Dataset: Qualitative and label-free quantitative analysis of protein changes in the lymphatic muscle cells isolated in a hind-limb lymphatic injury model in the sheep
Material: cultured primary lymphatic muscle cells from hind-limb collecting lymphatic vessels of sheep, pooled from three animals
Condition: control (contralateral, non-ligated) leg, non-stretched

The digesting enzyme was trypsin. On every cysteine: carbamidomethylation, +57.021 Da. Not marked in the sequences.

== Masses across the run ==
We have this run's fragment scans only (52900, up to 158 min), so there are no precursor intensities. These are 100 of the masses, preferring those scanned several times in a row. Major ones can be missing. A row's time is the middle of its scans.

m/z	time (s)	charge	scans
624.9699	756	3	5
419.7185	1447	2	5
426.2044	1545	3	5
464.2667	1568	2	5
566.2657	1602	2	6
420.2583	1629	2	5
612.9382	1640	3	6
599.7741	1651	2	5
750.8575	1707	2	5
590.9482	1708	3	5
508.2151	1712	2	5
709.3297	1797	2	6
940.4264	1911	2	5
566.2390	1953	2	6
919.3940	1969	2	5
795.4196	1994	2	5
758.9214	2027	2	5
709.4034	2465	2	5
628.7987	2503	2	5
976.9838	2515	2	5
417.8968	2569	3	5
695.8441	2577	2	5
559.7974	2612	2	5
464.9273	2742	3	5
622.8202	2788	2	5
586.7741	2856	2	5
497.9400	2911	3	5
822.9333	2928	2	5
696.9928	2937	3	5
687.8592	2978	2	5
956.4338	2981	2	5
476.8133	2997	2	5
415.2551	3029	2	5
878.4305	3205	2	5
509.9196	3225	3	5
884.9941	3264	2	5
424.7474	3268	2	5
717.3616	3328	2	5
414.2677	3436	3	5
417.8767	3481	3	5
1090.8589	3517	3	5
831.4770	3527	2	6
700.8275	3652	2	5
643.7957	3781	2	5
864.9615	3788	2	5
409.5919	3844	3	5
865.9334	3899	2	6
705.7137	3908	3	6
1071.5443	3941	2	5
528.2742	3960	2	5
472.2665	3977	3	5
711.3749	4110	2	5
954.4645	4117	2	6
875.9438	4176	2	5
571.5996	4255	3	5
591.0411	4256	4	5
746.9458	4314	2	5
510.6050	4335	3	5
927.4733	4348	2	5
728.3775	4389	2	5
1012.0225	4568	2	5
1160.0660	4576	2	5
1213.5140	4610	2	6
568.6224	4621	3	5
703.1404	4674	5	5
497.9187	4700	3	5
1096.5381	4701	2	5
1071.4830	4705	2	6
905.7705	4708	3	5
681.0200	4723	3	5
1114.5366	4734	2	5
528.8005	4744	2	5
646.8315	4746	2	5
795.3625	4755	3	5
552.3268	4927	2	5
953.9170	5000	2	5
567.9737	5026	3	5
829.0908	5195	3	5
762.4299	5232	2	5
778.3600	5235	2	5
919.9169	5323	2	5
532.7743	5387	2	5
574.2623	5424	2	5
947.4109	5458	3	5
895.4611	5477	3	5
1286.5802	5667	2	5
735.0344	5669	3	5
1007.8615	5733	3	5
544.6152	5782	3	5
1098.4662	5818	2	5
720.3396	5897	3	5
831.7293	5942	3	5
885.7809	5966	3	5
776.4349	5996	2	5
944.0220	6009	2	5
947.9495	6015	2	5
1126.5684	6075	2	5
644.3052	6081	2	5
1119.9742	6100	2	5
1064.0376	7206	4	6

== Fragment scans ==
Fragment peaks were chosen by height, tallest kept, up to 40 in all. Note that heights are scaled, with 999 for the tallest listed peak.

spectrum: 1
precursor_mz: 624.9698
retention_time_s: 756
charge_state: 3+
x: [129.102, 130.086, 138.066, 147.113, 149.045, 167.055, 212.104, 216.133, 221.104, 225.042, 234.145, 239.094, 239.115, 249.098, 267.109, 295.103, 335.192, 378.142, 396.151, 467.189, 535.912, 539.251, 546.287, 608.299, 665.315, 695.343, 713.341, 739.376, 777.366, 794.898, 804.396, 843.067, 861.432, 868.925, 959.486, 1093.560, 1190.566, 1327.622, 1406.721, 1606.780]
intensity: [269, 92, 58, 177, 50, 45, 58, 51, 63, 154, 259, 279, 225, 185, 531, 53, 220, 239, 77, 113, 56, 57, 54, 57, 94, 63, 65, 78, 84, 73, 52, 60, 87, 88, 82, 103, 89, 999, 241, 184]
Match: HEEAPGHRPTTNPNTSK (confidence 99%)
Peak labels: y(1)-H2O 129.10, y(1)-NH3 130.09, y(1) 147.11, int NP 212.10, y(2)-H2O 216.13, y(2) 234.15, a(2) 239.12, b(2)-H2O 249.10, b(2) 267.11, y(3) 335.19, b(3)-H2O 378.14, b(3) 396.15, b(4) 467.19, y(5) 546.29, y(13)-NH3^2+ 695.34, y(14)^2+ 739.38, y(15)-H2O^2+ 794.90, y(9) 959.49, b(12) 1327.62, y(13) 1406.72, y(15) 1606.78

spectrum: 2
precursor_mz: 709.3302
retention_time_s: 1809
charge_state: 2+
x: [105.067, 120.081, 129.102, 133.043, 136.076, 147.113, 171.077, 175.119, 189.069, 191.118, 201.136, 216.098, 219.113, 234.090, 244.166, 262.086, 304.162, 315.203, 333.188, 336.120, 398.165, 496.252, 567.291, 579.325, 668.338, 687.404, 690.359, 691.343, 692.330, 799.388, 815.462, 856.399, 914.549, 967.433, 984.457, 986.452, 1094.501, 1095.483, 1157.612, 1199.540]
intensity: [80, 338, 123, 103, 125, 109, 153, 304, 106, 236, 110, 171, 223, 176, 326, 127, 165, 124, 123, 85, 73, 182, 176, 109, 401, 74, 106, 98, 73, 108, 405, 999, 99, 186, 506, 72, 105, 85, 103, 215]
Match: FASQQGMTAYGTR (confidence 99%)
Peak labels: F immonium 120.08, Y immonium 136.08, y(1) 175.12, int GM 189.07, a(2) 191.12, int SQ 216.10, b(2) 219.11, y(3) 333.19, y(4) 496.25, y(5) 567.29, y(6) 668.34, y(8) 856.40, y(9)-NH3 967.43, y(9) 984.46, y(10)-H2O 1094.50, y(10)-NH3 1095.48, y(11) 1199.54
Further peaks fit a co-eluting peptide: CTGGEVGATSALAPK (2+), giving y(1) 147.11, y(2) 244.17, b(2) 262.09, y(3) 315.20, y(7) 687.40, y(9) 815.46, y(13) 1157.61

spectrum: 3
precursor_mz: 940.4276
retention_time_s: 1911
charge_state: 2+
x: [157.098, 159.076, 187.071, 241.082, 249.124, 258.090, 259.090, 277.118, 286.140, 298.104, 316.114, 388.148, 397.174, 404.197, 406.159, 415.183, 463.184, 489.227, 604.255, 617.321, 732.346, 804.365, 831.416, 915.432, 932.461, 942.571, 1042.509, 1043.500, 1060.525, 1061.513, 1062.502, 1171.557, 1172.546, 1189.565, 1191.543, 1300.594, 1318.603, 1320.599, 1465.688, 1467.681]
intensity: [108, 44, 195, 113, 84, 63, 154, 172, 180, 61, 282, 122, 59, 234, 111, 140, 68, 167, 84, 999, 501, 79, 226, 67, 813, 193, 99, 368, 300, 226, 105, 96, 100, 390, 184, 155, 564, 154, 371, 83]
Match: VGEEFEEQTVDGRPCK (confidence 99%)
Peak labels: b(2) 157.10, int GE-CO 159.08, int GE 187.07, int EF-CO 249.12, int PC 258.09, int EF 277.12, b(3) 286.14, int GEE-H2O 298.10, int GEE 316.11, int EEF-H2O 388.15, b(4)-H2O 397.17, y(3) 404.20, int EEF 406.16, b(4) 415.18, int GEEF 463.18, y(5) 617.32, y(6) 732.35, y(7) 831.42, y(8)-NH3 915.43, y(8) 932.46, y(9)-H2O 1042.51, y(9)-NH3 1043.50, y(9) 1060.53, y(10)-H2O 1171.56, y(10)-NH3 1172.55, y(10) 1189.57, y(11)-H2O 1300.59, y(11) 1318.60, y(12) 1465.69

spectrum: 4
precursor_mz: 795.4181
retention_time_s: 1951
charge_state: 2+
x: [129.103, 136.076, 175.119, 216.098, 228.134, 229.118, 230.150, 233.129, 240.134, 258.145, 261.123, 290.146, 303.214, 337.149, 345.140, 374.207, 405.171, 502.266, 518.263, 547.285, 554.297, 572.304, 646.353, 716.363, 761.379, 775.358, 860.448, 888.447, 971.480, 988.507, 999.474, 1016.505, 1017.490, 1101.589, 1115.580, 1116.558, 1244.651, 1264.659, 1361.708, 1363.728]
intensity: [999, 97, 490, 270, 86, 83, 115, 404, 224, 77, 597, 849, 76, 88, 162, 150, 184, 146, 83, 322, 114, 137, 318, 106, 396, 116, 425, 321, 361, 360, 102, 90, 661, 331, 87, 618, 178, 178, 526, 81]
Match: KGVAINMVTEEDKR (confidence 60%)
Peak labels: y(1) 175.12, y(2) 303.21, y(4) 547.29

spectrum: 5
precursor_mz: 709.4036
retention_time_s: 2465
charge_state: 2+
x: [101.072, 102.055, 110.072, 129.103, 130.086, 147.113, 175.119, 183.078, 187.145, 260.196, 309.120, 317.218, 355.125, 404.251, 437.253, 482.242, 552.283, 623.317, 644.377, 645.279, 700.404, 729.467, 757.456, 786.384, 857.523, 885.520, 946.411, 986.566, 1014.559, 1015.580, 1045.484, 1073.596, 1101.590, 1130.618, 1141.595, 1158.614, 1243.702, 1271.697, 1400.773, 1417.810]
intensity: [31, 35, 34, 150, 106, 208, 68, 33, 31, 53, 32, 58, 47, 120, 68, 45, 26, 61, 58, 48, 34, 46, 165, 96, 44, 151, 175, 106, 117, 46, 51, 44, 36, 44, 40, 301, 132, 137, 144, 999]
Match: RLTVSSLQESGLK (confidence 99%)
Peak labels: Q immonium 101.07, E immonium 102.06, y(1)-H2O 129.10, y(1)-NH3 130.09, y(1) 147.11, y(2) 260.20, y(3) 317.22, y(4) 404.25, b(6) 644.38, p-H2O^2+ 700.40, a(7) 729.47, b(7) 757.46, a(8) 857.52, b(8) 885.52, a(9) 986.57, b(9) 1014.56, a(10) 1073.60, b(10) 1101.59, a(11) 1130.62, b(11)-NH3 1141.60, b(11) 1158.61, a(12) 1243.70, b(12) 1271.70, p 1417.81

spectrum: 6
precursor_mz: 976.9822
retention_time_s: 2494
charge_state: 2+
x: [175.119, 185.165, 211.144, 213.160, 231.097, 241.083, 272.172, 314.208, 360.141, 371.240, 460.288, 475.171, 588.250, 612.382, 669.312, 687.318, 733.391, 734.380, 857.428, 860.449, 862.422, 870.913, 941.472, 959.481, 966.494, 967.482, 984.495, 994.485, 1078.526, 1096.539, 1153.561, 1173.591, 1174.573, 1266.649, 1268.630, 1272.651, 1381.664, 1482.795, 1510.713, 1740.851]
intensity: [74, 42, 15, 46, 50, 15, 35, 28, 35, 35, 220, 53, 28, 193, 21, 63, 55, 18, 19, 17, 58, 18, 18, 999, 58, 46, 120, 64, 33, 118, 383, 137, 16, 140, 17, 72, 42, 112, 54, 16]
Match: VLTEEDIGHPETGDAITR (confidence 99%)
Peak labels: y(1) 175.12, a(2) 185.17, b(2) 213.16, int TE 231.10, b(3) 314.21, int TEE 360.14, y(3)-H2O 371.24, y(4) 460.29, int TEED 475.17, b(6)-H2O 669.31, b(6) 687.32, y(7) 733.39, b(8) 857.43, y(8) 862.42, y(16)^2+ 870.91, y(9)-H2O 941.47, y(9) 959.48, a(9) 966.49, b(9) 994.49, y(10)-H2O 1078.53, y(10) 1096.54, y(11) 1153.56, y(12) 1266.65, y(13) 1381.66, y(14) 1510.71

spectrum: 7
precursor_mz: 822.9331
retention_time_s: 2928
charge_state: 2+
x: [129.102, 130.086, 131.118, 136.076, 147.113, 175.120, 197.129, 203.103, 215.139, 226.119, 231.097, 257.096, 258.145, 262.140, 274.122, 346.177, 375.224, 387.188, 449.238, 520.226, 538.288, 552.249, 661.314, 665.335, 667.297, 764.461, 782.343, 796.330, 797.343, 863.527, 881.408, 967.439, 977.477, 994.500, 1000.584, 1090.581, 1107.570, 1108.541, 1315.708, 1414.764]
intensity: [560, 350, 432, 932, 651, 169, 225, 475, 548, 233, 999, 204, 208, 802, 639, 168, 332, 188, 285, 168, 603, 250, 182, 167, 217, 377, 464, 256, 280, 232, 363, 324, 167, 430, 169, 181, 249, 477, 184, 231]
Match: TEVSNNHVLIYLDK (confidence 99%)
Peak labels: y(1)-H2O 129.10, y(1)-NH3 130.09, Y immonium 136.08, y(1) 147.11, a(2) 203.10, b(2) 231.10, y(2) 262.14, y(3) 375.22, y(4) 538.29, y(6) 764.46, b(7) 782.34, y(7) 863.53, b(8) 881.41, b(9)-NH3 977.48, b(9) 994.50, y(8) 1000.58, b(10) 1107.57, y(11) 1315.71, y(12) 1414.76

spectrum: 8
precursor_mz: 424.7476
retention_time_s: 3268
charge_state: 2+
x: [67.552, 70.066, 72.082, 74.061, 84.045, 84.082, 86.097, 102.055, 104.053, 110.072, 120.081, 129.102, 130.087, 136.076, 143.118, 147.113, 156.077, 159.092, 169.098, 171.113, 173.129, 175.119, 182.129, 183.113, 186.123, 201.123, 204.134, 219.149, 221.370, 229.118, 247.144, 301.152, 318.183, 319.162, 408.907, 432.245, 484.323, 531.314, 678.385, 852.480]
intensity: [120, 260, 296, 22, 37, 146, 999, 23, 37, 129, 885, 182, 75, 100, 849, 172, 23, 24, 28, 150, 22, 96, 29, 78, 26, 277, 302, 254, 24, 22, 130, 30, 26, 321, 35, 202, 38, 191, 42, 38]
Match: GLFVIDGK (confidence 99%)
Peak labels: V immonium 72.08, K-NH3 immonium 84.08, L/I immonium 86.10, F immonium 120.08, y(1)-H2O 129.10, y(1)-NH3 130.09, a(2) 143.12, y(1) 147.11, b(2) 171.11, y(2)-H2O 186.12, int ID-CO 201.12, y(2) 204.13, int FV-CO 219.15, int ID 229.12, int FV 247.14, y(3)-H2O 301.15, b(3) 318.18, y(3) 319.16, y(4) 432.25, y(5) 531.31, y(6) 678.39

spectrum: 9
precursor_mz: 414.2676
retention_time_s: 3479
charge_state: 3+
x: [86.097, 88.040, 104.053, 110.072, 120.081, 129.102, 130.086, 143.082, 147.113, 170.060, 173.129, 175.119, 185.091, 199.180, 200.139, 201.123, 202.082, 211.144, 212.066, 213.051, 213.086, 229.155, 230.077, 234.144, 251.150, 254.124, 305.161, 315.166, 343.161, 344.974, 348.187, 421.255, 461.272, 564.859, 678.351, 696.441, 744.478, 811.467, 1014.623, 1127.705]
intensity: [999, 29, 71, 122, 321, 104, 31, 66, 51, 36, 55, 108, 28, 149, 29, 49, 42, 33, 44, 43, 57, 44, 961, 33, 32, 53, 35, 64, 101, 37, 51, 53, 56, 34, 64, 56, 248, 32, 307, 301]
Match: LINRPIIVFR (confidence 99%)
Peak labels: L/I immonium 86.10, F immonium 120.08, y(1) 175.12, a(2) 199.18, int PI 211.14, y(2)-NH3 305.16, y(3) 421.26, y(6) 744.48, y(8) 1014.62, y(9) 1127.71

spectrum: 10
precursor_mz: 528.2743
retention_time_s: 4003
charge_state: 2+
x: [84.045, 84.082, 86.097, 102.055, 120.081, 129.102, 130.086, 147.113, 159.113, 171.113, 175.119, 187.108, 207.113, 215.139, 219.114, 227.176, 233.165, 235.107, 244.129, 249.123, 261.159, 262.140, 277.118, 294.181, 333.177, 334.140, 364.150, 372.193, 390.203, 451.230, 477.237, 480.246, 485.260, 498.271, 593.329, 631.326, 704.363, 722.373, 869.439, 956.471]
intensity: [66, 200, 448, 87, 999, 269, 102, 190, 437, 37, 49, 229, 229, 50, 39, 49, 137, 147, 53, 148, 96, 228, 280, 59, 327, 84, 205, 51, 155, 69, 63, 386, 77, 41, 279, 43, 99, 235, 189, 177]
Match: VSFELFADK (confidence 99%)
Peak labels: E-H2O immonium 84.05, K-NH3 immonium 84.08, L/I immonium 86.10, E immonium 102.06, F immonium 120.08, y(1)-H2O 129.10, y(1)-NH3 130.09, y(1) 147.11, a(2) 159.11, b(2) 187.11, int SF-CO 207.11, int FA 219.11, int LF-CO 233.17, int SF 235.11, y(2)-H2O 244.13, int FE-CO 249.12, int LF 261.16, y(2) 262.14, int FE 277.12, y(3) 333.18, int FAD 334.14, int SFE 364.15, int FEL-H2O 372.19, int FEL 390.20, int SFEL 477.24, y(4) 480.25, y(5) 593.33, y(6)-H2O 704.36, y(6) 722.37, y(7) 869.44, y(8) 956.47

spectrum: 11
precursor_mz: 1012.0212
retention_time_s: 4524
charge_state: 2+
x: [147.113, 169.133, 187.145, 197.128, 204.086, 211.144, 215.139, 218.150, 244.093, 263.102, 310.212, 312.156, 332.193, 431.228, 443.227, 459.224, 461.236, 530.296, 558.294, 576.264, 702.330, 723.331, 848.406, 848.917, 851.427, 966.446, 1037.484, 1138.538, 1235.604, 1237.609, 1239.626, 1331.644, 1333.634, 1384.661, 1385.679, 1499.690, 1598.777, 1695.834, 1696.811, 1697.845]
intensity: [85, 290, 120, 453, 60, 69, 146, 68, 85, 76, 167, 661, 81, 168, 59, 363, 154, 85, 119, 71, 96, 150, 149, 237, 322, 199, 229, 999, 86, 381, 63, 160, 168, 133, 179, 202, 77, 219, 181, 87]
Match: ITLPVDFVTADKFDENAK (confidence 99%)
Peak labels: y(1) 147.11, a(2) 187.15, b(2)-H2O 197.13, int LP 211.14, b(2) 215.14, y(2) 218.15, int EN 244.09, int DF 263.10, b(3)-H2O 310.21, int PVD 312.16, y(3) 332.19, y(4)-H2O 443.23, int PVDF 459.22, y(4) 461.24, int PVDFV 558.29, y(5) 576.26, y(6) 723.33, y(15)^2+ 848.41, y(7) 851.43, y(8) 966.45, y(9) 1037.48, y(10) 1138.54, y(11) 1237.61, y(12) 1384.66, y(13) 1499.69, y(14) 1598.78, y(15) 1695.83

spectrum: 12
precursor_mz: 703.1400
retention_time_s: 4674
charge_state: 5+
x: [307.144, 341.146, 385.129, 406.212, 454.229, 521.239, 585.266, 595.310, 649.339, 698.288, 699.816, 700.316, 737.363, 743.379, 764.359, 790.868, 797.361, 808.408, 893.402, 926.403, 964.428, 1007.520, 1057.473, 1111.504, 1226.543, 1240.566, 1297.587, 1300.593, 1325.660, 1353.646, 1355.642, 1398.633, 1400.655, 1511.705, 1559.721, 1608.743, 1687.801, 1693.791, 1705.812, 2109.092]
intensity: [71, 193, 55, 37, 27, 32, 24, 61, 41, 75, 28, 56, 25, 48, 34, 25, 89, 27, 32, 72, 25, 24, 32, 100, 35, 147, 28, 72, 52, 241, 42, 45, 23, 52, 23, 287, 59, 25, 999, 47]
Match: SHCIAEVEKDAIPENLPPLTADFAEDKDVCK (confidence 99%)
Peak labels: y(2) 307.14, int PEN 341.15, b(3) 385.13, y(3) 406.21, int IPEN 454.23, y(4) 521.24, b(10)^2+ 585.27, int PPLTAD 595.31, y(5) 649.34, b(6) 698.29, y(12)^2+ 699.82, y(6) 764.36, b(7) 797.36, y(7) 893.40, b(8) 926.40, y(8) 964.43, y(9) 1111.50, y(10) 1226.54, b(11) 1240.57, y(11) 1297.59, a(12) 1325.66, b(12) 1353.65, y(12) 1398.63, y(13) 1511.71, y(14) 1608.74, y(15)-H2O 1687.80, b(15) 1693.79, y(15) 1705.81

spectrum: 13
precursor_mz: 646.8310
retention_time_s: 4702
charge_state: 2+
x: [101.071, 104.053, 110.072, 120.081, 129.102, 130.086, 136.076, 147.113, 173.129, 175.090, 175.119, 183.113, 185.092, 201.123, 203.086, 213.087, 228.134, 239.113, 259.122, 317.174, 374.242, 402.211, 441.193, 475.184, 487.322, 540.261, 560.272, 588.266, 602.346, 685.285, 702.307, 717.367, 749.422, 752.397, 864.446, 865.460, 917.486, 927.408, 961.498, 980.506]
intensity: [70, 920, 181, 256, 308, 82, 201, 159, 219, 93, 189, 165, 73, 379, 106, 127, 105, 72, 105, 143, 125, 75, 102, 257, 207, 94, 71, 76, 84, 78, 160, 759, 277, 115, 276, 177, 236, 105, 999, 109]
Match: ISMPDFDLNLK (confidence 99%)
Peak labels: M immonium 104.05, F immonium 120.08, y(1)-H2O 129.10, y(1)-NH3 130.09, y(1) 147.11, a(2) 173.13, b(2)-H2O 183.11, int PD-CO 185.09, b(2) 201.12, int PD 213.09, int LN 228.13, y(3) 374.24, int PDFD 475.18, y(4) 487.32, int PDFDL 588.27, y(5) 602.35, int PDFDLN 702.31, y(6) 749.42, y(7) 864.45, y(8) 961.50

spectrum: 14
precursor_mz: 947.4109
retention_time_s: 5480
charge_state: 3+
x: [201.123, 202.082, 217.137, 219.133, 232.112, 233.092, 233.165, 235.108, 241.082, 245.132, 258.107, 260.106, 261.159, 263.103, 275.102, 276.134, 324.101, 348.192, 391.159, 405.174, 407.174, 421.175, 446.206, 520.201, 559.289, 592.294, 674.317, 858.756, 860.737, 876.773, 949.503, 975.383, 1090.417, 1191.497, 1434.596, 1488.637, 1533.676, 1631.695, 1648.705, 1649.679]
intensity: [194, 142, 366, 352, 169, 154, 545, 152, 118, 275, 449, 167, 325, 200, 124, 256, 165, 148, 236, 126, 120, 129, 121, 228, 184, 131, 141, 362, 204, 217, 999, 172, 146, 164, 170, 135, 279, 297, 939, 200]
Match: LMSNLDCNKDNEVDFQEYCVFLS (confidence 90%)
Peak labels: y(2)-H2O 201.12, a(2) 217.14, y(2) 219.13, b(2) 245.13, y(3)-H2O 348.19, int DFQ 391.16, int FQE 405.17, int CVF 407.17, b(4) 446.21, int DFQE 520.20, b(5) 559.29, b(6) 674.32, b(12) 1434.60, b(13) 1533.68, b(14) 1648.71

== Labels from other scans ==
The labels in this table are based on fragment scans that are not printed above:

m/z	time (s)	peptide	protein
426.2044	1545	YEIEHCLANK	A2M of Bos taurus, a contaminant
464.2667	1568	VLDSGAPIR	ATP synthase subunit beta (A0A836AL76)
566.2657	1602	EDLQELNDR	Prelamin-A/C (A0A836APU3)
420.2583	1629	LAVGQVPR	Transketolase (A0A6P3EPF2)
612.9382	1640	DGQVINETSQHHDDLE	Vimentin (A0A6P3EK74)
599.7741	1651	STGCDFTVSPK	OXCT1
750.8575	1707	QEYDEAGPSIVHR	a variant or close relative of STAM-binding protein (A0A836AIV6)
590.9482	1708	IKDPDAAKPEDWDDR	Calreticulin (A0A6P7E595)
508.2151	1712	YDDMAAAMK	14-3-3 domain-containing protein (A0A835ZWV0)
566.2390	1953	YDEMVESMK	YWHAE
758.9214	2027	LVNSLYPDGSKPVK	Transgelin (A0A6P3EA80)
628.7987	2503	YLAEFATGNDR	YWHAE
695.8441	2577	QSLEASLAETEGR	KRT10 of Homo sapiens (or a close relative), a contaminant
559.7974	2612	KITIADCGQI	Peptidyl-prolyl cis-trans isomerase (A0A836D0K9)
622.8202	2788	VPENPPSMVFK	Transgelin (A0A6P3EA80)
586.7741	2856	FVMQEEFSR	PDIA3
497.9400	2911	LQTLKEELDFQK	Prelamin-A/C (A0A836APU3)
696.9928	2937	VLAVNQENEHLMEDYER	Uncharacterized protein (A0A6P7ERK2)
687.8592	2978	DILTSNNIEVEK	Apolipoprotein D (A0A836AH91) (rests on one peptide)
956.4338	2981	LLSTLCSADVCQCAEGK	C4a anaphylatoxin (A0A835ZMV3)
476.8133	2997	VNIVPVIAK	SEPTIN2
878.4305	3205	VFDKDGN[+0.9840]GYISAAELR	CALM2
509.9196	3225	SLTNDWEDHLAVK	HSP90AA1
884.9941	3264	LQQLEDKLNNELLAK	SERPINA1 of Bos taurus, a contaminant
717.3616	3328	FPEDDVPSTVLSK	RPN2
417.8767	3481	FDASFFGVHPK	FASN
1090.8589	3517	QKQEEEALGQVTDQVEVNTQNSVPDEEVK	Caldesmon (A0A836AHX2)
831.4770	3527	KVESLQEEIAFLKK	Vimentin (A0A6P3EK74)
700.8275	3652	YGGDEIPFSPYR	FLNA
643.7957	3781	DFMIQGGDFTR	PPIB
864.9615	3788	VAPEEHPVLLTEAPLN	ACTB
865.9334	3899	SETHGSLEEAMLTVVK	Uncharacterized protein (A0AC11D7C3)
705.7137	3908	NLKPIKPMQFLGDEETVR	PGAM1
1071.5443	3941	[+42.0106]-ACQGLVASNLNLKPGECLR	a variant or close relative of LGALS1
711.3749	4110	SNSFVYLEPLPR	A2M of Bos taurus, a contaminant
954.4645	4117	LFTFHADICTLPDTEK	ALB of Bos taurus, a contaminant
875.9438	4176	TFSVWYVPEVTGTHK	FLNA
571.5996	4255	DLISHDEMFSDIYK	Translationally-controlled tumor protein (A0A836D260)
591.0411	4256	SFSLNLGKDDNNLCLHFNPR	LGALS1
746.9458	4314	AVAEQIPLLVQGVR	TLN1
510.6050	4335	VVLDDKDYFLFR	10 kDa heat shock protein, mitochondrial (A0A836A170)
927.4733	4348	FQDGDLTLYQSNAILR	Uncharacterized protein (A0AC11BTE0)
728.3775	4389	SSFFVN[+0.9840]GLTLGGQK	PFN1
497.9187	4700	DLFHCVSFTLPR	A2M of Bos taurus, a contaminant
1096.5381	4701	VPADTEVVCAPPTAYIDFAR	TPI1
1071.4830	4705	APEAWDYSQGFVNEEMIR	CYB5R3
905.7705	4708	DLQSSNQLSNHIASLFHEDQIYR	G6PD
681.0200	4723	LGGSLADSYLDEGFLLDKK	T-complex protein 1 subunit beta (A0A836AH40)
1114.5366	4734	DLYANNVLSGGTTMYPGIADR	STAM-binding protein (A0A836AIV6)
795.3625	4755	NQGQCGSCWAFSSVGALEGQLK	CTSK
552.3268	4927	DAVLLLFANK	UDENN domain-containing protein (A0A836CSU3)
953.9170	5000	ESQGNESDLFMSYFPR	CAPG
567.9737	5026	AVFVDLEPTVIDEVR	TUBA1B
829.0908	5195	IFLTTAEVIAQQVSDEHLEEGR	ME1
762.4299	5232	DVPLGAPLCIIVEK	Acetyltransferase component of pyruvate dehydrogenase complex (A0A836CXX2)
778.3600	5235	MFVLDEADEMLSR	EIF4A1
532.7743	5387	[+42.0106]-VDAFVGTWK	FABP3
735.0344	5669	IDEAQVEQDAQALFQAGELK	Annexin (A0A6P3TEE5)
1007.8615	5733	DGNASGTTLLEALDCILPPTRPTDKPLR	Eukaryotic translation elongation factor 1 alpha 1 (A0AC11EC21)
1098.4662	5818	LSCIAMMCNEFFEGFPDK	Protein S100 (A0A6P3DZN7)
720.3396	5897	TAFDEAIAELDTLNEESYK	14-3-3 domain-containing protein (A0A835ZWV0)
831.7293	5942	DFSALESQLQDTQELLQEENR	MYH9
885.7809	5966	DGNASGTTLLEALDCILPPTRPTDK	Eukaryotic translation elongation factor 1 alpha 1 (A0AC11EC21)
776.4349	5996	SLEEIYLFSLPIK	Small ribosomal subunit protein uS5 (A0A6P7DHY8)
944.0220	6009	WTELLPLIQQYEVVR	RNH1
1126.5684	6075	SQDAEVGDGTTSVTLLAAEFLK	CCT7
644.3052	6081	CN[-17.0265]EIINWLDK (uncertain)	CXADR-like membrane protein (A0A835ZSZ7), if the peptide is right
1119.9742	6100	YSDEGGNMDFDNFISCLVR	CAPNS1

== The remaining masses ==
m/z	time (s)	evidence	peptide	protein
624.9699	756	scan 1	HEEAPGHRPTTNPNTSK	Cysteine and glycine-rich protein 1 (A0A835ZW16)
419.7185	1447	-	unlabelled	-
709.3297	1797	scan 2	FASQQGMTAYGTR	CNN1
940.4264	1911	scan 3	VGEEFEEQTVDGRPCK	Nestin (A0A836APV3)
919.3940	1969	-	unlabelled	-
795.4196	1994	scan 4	KGVAINMVTEEDKR (uncertain)	EIF4A1, if the peptide is right
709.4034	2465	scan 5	RLTVSSLQESGLK	FLNA
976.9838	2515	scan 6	VLTEEDIGHPETGDAITR	FDPS
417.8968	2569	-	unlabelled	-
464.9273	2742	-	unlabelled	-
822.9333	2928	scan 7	TEVSNNHVLIYLDK	A2M of Bos taurus, a contaminant
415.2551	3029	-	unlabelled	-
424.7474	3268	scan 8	GLFVIDGK	PRDX2
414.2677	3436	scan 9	LINRPIIVFR	Fascin (A0A6P7DHG0)
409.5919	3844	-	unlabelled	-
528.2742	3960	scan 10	VSFELFADK	Peptidyl-prolyl cis-trans isomerase (A0A836D0K9)
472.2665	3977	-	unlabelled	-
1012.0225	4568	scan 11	ITLPVDFVTADKFDENAK	PGK1
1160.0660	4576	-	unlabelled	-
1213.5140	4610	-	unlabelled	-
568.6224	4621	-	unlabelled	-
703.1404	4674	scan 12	SHCIAEVEKDAIPENLPPLTADFAEDKDVCK	ALB of Bos taurus, a contaminant
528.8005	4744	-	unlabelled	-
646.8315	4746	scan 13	ISMPDFDLNLK	PDZ domain-containing protein (A0A835ZU67)
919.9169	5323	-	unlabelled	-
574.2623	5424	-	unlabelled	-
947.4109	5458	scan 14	LMSNLDCNKDNEVDFQEYCVFLS	Protein S100 (A0A6P3DZN7)
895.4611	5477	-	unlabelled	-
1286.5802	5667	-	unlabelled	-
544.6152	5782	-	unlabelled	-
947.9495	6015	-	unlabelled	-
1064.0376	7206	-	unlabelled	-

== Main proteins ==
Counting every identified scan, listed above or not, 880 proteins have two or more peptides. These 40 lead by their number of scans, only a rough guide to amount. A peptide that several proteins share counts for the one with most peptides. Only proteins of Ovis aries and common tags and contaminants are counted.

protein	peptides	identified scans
Vimentin (JEQ12_004197, A0A6P3EK74)	64	833
Actin, cytoplasmic 1 (ACTB, P60713)	46	553
Filamin A (FLNA, A0AC11E040)	113	539
Myosin heavy chain 9 (MYH9, A0AC11EAG0)	90	450
Albumin (ALB, P02769, Bos taurus), a common contaminant	52	420
Pyruvate kinase M1/2 (PKM, A0AC11ATU8)	44	373
Alpha-S1-casein (CSN1S1, P02662, Bos taurus), a common contaminant	5	326
Tubulin beta class I (TUBB, A0AC11C8U7)	52	308
Alpha-2-macroglobulin (A2M, Q7SIH1, Bos taurus), a common contaminant	65	306
PDZ domain-containing protein (JEQ12_011133, A0A835ZU67)	117	303
phosphopyruvate hydratase (JEQ12_003735, A0A836A8M8)	26	235
Filamin B (FLNB, A0AC11BH15)	81	232
Glyceraldehyde-3-phosphate dehydrogenase (GAPDH, Q28554)	19	220
Plectin (PLEC, A0AC11DDR3)	92	198
Eukaryotic translation elongation factor 1 alpha 1 (LOC105601979, A0AC11EC21)	24	188
Uncharacterized protein (JEQ12_018405, A0A6P7E9J3)	47	187
Talin 1 (TLN1, A0AC11B6Y6)	68	179
IQ motif containing GTPase activating protein 1 (IQGAP1, A0AC11C1R8)	55	166
STAM-binding protein (JEQ12_014106, A0A836AIV6)	15	162
Tubulin alpha 1b (TUBA1B, A0AC11ARH8)	22	159
Annexin A2 (ANXA2, A2SW69)	28	153
Beta-lactoglobulin (LGB, P02754, Bos taurus), a common contaminant	3	146
Fatty acid synthase (FASN, A0AC11CTH7)	52	140
Myosin-10 (JEQ12_003050, A0A836AAG9)	51	133
Protein disulfide-isomerase (JEQ12_002549, A0A835ZYF0)	22	133
Prelamin-A/C (JEQ12_000979, A0A836APU3)	29	129
Heat shock protein 90 alpha family class A member 1 (HSP90AA1, A0AC11BLB7)	32	128
Elongation factor 2 (EEF2, A0A6P3TM14)	37	125
Uncharacterized protein (JEQ12_005272, A0A6P7ERK2)	30	121
Alpha-2-HS-glycoprotein (AHSG, P12763, Bos taurus), a common contaminant	9	118
CXADR-like membrane protein (JEQ12_006026, A0A835ZSZ7)	22	115
Annexin (JEQ12_017167, A0A6P3TEE5)	22	115
Clathrin heavy chain (CLTC, A0AC11BNJ1)	42	114
ATP synthase subunit beta (JEQ12_014590, A0A836AL76)	22	114
Protein disulfide isomerase family A member 3 (PDIA3, A0AC11CY82)	27	112
Calreticulin (JEQ12_016251, A0A6P7E595)	15	107
Caldesmon (JEQ12_015735, A0A836AHX2)	22	105
Endoplasmic reticulum chaperone BIP (JEQ12_013547, A0A6P3EAN0)	26	101
Fructose-bisphosphate aldolase (JEQ12_012484, A0A835ZJZ2)	18	100
Transitional endoplasmic reticulum ATPase (JEQ12_009071, A0A6P7DNP3)	33	97